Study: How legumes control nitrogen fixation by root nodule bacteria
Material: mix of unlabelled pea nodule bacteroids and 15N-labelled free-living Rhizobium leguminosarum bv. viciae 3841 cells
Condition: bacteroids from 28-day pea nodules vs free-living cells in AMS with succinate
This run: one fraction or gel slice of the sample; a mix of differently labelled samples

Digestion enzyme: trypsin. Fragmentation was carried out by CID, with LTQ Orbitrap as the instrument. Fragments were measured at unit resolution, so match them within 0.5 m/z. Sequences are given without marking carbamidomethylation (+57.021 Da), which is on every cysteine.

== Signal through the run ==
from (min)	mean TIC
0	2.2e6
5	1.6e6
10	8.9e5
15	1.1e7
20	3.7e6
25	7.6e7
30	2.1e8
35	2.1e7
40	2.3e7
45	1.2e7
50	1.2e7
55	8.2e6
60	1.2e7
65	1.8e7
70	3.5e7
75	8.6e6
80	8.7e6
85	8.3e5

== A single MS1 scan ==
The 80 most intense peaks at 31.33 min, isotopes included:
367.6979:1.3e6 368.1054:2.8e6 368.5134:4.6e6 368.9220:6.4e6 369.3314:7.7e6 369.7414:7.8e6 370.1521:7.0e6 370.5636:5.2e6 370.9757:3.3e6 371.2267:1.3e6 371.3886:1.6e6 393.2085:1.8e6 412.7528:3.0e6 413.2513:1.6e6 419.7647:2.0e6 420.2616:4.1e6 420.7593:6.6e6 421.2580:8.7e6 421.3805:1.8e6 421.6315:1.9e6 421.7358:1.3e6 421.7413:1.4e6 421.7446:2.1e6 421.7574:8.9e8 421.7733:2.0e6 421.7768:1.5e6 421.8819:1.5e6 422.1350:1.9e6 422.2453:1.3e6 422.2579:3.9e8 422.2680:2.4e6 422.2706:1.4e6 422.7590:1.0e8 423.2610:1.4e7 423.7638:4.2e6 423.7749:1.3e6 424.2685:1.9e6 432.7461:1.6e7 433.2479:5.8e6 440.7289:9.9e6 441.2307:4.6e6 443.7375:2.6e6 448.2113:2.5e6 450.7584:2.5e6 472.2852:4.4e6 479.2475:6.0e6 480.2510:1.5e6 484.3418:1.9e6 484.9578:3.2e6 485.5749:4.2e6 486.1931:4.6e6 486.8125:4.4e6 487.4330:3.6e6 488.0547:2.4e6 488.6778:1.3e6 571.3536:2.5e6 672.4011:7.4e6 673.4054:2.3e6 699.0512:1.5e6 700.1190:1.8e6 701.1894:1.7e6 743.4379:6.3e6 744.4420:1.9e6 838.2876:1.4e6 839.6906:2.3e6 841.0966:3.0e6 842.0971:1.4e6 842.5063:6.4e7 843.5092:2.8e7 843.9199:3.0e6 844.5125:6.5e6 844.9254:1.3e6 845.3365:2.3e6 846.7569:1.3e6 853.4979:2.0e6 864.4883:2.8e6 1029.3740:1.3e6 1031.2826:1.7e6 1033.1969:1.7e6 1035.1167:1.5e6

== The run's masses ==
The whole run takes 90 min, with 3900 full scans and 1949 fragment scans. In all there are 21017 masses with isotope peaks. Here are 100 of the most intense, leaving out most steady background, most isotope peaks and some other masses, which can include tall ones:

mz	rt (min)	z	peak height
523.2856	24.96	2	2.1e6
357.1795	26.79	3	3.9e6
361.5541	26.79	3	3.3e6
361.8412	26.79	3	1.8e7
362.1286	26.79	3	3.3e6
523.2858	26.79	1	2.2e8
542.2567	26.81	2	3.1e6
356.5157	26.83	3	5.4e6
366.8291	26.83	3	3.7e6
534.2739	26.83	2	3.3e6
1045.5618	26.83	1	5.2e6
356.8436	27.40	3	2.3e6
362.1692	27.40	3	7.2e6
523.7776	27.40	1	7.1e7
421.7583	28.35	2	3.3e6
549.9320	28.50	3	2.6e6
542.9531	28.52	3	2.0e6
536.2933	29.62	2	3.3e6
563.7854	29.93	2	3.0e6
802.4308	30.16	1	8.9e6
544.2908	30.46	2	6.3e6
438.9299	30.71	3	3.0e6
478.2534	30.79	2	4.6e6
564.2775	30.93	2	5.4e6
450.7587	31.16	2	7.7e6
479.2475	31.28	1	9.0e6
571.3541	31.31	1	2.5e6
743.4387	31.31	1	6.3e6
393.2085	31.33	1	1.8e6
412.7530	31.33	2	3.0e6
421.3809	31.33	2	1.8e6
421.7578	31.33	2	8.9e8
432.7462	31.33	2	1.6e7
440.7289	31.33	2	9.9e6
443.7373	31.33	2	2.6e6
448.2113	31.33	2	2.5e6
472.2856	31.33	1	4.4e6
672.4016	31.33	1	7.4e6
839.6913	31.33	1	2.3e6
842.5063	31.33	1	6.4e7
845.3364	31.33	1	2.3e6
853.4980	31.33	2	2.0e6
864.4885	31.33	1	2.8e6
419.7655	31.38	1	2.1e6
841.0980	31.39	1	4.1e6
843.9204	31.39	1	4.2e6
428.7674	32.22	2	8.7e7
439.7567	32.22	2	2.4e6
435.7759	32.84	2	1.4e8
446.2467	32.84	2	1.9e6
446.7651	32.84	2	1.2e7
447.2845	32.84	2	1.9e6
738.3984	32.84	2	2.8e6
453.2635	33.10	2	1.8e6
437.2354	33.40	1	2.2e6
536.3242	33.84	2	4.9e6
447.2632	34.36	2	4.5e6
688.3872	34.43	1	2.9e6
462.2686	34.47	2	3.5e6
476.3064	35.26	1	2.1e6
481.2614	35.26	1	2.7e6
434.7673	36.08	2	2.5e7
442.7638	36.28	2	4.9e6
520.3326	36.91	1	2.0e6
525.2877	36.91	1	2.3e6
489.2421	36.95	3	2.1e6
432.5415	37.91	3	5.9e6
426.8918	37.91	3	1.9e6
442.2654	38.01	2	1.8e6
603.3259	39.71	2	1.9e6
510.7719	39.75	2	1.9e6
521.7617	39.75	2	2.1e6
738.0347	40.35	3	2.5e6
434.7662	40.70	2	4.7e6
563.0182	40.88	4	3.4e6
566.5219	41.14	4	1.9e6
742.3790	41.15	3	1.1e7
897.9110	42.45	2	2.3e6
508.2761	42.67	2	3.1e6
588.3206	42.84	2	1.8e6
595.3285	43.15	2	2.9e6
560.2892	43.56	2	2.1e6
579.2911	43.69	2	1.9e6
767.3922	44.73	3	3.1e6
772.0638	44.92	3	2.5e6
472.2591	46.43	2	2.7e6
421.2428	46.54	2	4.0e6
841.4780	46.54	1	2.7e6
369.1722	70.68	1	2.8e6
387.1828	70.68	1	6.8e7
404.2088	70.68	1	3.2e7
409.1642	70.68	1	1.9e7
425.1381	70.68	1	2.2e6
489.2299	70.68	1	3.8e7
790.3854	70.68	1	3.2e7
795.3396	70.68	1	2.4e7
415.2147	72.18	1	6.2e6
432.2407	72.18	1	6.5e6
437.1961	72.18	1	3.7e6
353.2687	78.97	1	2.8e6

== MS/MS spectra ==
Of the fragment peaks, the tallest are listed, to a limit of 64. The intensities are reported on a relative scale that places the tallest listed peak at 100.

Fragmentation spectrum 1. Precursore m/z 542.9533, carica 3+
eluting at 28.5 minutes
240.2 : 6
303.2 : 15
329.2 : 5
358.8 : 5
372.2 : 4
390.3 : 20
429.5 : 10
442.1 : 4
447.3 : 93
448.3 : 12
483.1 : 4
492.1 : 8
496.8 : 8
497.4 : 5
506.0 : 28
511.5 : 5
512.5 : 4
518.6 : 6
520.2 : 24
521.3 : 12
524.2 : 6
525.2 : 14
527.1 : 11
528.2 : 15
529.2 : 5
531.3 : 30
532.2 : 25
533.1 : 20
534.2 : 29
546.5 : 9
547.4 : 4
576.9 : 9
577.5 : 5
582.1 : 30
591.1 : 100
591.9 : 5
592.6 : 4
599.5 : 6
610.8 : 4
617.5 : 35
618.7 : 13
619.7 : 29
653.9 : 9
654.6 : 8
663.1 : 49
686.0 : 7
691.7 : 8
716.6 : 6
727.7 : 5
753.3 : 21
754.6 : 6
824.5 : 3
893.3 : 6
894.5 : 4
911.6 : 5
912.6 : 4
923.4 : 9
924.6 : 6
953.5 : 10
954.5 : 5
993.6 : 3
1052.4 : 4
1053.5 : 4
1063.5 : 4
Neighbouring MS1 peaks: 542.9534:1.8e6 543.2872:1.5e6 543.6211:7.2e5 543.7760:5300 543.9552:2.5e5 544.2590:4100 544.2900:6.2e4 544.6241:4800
Candidate: EKPQEGEIVAVGSGAR
Posterior probability: 0.99
Source protein: Co-chaperonin GroES (groSch1, Q1MKX3)
Peak assignments: y3 at 303.2 | y4 at 390.3 | y5 at 447.3 | y6 at 546.5 | y7 at 617.5 | y8 at 716.6 | y8++ at 358.8 | b8 at 911.6 | b9++ at 506.0 | b11++ at 591.1 | b12++ at 619.7 | b13++ at 663.1 | b14++ at 691.7 | y7-H2O at 599.5 | b2-H2O at 240.2 | b9-NH3 at 993.6 | b11-H2O++ at 582.1 | b13-H2O++ at 653.9 | y5 isotope at 448.3 | y6 isotope at 547.4

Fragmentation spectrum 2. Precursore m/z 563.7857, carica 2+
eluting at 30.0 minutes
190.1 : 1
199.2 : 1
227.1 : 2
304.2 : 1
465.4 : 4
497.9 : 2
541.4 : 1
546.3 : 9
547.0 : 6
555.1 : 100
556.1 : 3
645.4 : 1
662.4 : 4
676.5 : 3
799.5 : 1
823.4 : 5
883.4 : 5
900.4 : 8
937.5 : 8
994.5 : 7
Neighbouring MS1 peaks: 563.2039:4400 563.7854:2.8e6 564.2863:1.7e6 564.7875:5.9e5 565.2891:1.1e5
Candidate: IITHPNFNGN
Posterior probability: 0.99
Source protein: Trypsin (P00761, Sus scrofa), a common contaminant
Peak assignments: y2 at 190.1 | y3 at 304.2 | y6 at 662.4 | y8 at 900.4 | b4 at 465.4 | b6 at 676.5 | b7 at 823.4 | b8 at 937.5 | b9 at 994.5 | b9++ at 497.9 | y8-NH3 at 883.4 | a2 at 199.2 | precursor-H2O++ at 555.1

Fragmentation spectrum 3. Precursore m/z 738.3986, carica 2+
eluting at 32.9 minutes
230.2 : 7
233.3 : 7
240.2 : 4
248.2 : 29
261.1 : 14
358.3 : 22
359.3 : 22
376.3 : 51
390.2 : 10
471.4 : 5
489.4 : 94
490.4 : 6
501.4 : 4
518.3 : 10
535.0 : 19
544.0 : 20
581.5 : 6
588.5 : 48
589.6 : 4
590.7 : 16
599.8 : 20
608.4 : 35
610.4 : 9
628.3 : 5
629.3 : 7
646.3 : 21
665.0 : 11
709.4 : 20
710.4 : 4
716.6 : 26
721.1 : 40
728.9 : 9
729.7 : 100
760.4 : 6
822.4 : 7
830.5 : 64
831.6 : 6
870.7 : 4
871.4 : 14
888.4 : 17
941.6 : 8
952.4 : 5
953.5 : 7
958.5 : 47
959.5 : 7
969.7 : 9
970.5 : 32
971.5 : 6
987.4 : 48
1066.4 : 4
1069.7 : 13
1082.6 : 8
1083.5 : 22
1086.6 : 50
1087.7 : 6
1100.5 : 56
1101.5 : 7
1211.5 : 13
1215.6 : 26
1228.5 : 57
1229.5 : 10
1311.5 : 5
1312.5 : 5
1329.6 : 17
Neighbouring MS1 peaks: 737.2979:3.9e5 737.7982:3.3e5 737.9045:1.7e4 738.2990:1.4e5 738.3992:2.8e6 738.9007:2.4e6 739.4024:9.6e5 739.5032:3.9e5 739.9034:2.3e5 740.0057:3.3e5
Candidate: FLEQQNQVLQTK
Posterior probability: 0.99
Source protein: Keratin, type II cytoskeletal 1 (KRT1, P04264, Homo sapiens) (or a close relative), a common contaminant
Peak assignments: y2 at 248.2 | y3 at 376.3 | y4 at 489.4 | y5 at 588.5 | y6 at 716.6 | y7 at 830.5 | y8 at 958.5 | y9 at 1086.6 | y9++ at 544.0 | y10 at 1215.6 | y10++ at 608.4 | y11++ at 665.0 | b2 at 261.1 | b3 at 390.2 | b4 at 518.3 | b5 at 646.3 | b6 at 760.4 | b7 at 888.4 | b8 at 987.4 | b9 at 1100.5 | b10 at 1228.5 | b11 at 1329.6 | y2-H2O at 230.2 | y3-H2O at 358.3 | y8-NH3 at 941.6 | y9-NH3 at 1069.7 | y9-H2O++ at 535.0 | b4-NH3 at 501.4 | b5-H2O at 628.3 | b5-NH3 at 629.3 | b7-NH3 at 871.4 | b8-H2O at 969.7 | b8-NH3 at 970.5 | b9-H2O at 1082.6 | b9-NH3 at 1083.5 | b10-NH3 at 1211.5 | a2 at 233.3 | precursor-H2O++ at 729.7 | y5 isotope at 589.6 | y7 isotope at 831.6 | b8-NH3 isotope at 971.5 | y9 isotope at 1087.7 | b9 isotope at 1101.5 | b10 isotope at 1229.5

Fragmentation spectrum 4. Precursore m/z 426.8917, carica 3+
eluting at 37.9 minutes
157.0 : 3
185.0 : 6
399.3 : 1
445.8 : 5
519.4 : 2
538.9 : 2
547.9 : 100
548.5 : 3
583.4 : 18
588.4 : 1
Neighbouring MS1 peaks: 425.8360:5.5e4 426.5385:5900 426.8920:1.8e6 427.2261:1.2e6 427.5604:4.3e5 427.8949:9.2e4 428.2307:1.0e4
Candidate: LAGFGSFTVSHR
Posterior probability: 0.99
Source protein: DNA-binding protein HU (hupA, Q1MIM4)
Peak assignments: y8++ at 445.8 | y9++ at 519.4 | y10++ at 547.9 | y11++ at 583.4 | b2 at 185.0 | y10-H2O++ at 538.9

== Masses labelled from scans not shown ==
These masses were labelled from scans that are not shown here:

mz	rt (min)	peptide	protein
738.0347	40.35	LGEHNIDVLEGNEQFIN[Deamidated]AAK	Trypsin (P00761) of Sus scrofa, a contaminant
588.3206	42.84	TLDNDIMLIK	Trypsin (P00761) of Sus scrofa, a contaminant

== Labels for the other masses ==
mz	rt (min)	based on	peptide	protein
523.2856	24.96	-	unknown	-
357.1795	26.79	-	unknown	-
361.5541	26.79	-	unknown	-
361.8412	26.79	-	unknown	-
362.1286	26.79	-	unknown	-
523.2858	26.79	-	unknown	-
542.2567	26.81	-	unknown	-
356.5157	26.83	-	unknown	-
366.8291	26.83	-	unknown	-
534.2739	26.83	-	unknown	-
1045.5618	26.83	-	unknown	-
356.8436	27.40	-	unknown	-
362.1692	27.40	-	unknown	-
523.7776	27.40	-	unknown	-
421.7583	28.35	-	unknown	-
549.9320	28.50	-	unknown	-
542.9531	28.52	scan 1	EKPQEGEIVAVGSGAR	groSch1
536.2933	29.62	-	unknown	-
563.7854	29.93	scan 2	IITHPNFNGN	Trypsin (P00761) of Sus scrofa, a contaminant
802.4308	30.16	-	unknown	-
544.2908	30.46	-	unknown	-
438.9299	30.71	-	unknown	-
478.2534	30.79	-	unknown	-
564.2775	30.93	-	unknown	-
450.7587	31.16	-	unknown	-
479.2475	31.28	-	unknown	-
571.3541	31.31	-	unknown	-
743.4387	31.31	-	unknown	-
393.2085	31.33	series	likely a PEG-type polymer or detergent, one of a series with steps of C2H4O	-
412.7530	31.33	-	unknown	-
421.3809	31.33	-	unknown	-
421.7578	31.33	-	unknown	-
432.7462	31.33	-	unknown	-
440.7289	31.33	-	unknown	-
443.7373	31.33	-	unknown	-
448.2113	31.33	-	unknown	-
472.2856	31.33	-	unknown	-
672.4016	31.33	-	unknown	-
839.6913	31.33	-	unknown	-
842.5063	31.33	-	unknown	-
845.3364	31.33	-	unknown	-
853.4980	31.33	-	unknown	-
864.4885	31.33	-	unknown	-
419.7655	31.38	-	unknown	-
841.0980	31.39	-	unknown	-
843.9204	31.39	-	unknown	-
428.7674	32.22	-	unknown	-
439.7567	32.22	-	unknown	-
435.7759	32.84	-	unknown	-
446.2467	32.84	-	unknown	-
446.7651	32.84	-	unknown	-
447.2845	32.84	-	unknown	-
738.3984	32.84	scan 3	FLEQQNQVLQTK	KRT1 of Homo sapiens (or a close relative), a contaminant
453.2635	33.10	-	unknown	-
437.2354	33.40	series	likely a PEG-type polymer or detergent, one of a series with steps of C2H4O	-
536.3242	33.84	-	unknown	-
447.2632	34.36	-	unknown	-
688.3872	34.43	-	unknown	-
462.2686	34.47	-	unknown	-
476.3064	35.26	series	likely a PEG-type polymer or detergent, one of a series with steps of C2H4O	-
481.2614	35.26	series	likely a PEG-type polymer or detergent, one of a series with steps of C2H4O	-
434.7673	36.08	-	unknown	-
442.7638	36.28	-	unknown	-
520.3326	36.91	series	likely a PEG-type polymer or detergent, one of a series with steps of C2H4O	-
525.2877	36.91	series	likely a PEG-type polymer or detergent, one of a series with steps of C2H4O	-
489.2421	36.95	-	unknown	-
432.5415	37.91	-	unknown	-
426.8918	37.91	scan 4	LAGFGSFTVSHR	hupA
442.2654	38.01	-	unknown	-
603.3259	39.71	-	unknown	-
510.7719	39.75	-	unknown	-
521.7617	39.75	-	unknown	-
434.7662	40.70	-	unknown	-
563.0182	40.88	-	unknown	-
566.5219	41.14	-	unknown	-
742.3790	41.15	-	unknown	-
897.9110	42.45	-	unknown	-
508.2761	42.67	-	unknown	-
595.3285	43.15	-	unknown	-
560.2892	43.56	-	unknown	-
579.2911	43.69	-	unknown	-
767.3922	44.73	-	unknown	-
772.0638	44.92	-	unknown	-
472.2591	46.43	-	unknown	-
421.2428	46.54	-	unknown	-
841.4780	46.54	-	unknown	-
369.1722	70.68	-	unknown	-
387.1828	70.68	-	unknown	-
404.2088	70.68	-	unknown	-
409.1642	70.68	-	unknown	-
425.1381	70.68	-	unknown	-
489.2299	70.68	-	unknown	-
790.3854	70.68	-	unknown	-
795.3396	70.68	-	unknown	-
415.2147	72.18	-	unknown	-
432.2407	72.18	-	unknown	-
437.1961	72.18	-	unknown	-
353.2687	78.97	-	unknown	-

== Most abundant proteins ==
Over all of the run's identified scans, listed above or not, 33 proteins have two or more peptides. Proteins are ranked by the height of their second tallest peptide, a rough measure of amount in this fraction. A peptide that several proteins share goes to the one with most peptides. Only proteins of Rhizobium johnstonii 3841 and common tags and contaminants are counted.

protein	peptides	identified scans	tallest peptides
Trypsin (P00761, Sus scrofa), a common contaminant	16	49	1.8e7 4.0e6 3.0e6
Keratin, type I cytoskeletal 9 (KRT9, P35527, Homo sapiens), a common contaminant	12	16	1.6e6 1.4e6 1.1e6
Keratin, type II cytoskeletal 1 (KRT1, P04264, Homo sapiens), a common contaminant	21	29	2.8e6 1.3e6 1.3e6
Chaperonin GroEL 1 (groEL1, Q1MKX4)	17	19	1.4e6 6.9e5 5.8e5
DNA-binding protein HU (hupA, Q1MIM4)	4	7	1.9e6 5.8e5 3.1e5
Nitrogenase iron protein (nifH, Q1M7Z2)	3	3	8.2e5 4.7e5 5.9e4
Keratin, type I cytoskeletal 10 (KRT10, P13645, Homo sapiens), a common contaminant	11	11	5.9e5 3.7e5 2.2e5
Keratin, type II cytoskeletal 2 epidermal (KRT2, P35908, Homo sapiens), a common contaminant	12	13	3.5e5 3.3e5 2.5e5
Co-chaperonin GroES (groSch1, Q1MKX3)	4	6	2.0e6 2.5e5 2.4e5
Large ribosomal subunit protein uL10 (rplJ, Q1MIF1)	3	4	5.2e5 2.5e5 5.9e4
Translation initiation factor IF-1 (infA, Q1MLP3)	2	3	3.0e5 1.8e5
Small ribosomal subunit protein uS8 (rpsH, Q1MIC7)	3	3	3.4e5 1.7e5 2.2e4
Glutaredoxin (RL2615, Q1MG20)	4	4	4.5e5 1.6e5 1.3e5
Small ribosomal subunit protein bS20 (rpsT, Q1MMD7)	3	3	4.1e5 1.6e5 4.7e4
Small ribosomal subunit protein uS17 (rpsQ, Q1MID2)	2	2	1.8e5 1.3e5
Nitrogenase protein alpha chain (nifD, Q1M7Z3)	2	2	2.6e5 8.9e4
Cold shock protein CspA (cspA3, Q1MF20)	3	3	2.0e5 8.6e4 4.7e4
Keratin, type II cytoskeletal 5 (KRT5, P13647, Homo sapiens), a common contaminant	7	7	1.3e5 8.4e4 5.6e4
Aconitate hydratase (acnA, Q1MAL8)	2	2	1.3e5 8.0e4
2-oxoglutarate dehydrogenase E1 component (sucA, Q1MAW4)	7	7	2.5e5 7.6e4 5.7e4
Large ribosomal subunit protein uL23 (rplW, Q1MID9)	2	2	8.3e4 6.1e4
Elongation factor Tu (tuf1, Q1MIE3)	2	2	1.2e5 5.8e4
Malate dehydrogenase (mdh, O33525)	4	4	1.4e5 5.6e4 4.7e4
Small ribosomal subunit protein uS13 (rpsM, Q1MIB9)	2	2	1.9e5 3.9e4
GatB/Yqey family protein (RL3410, Q1MDS9)	2	2	7.0e4 3.1e4
Keratin, type I cytoskeletal 14 (KRT14, P02533, Homo sapiens), a common contaminant	5	5	1.1e5 3.0e4 2.8e4
Small ribosomal subunit protein uS15 (rpsO, Q1MN43)	2	2	7.6e4 2.2e4
Nucleoid-associated protein RL0133 (RL0133, Q1MN30)	3	3	1.5e5 1.8e4 0
ATP synthase subunit alpha (atpA, Q1MAZ0)	2	2	1.8e4 1.7e4
Succinate-semialdehyde dehydrogenase [NAD(P)+] (gabD2, Q1MN63)	2	2	3.3e4 1.6e4
Phasin family protein (pRL100120, Q1M830)	4	4	0 0 0
Heat shock protein A (ibpA, Q1MBV5)	2	2	6.9e4 0
Fe-S metabolism associated domain-containing protein (RL1380, Q1MJI3)	2	2	0 0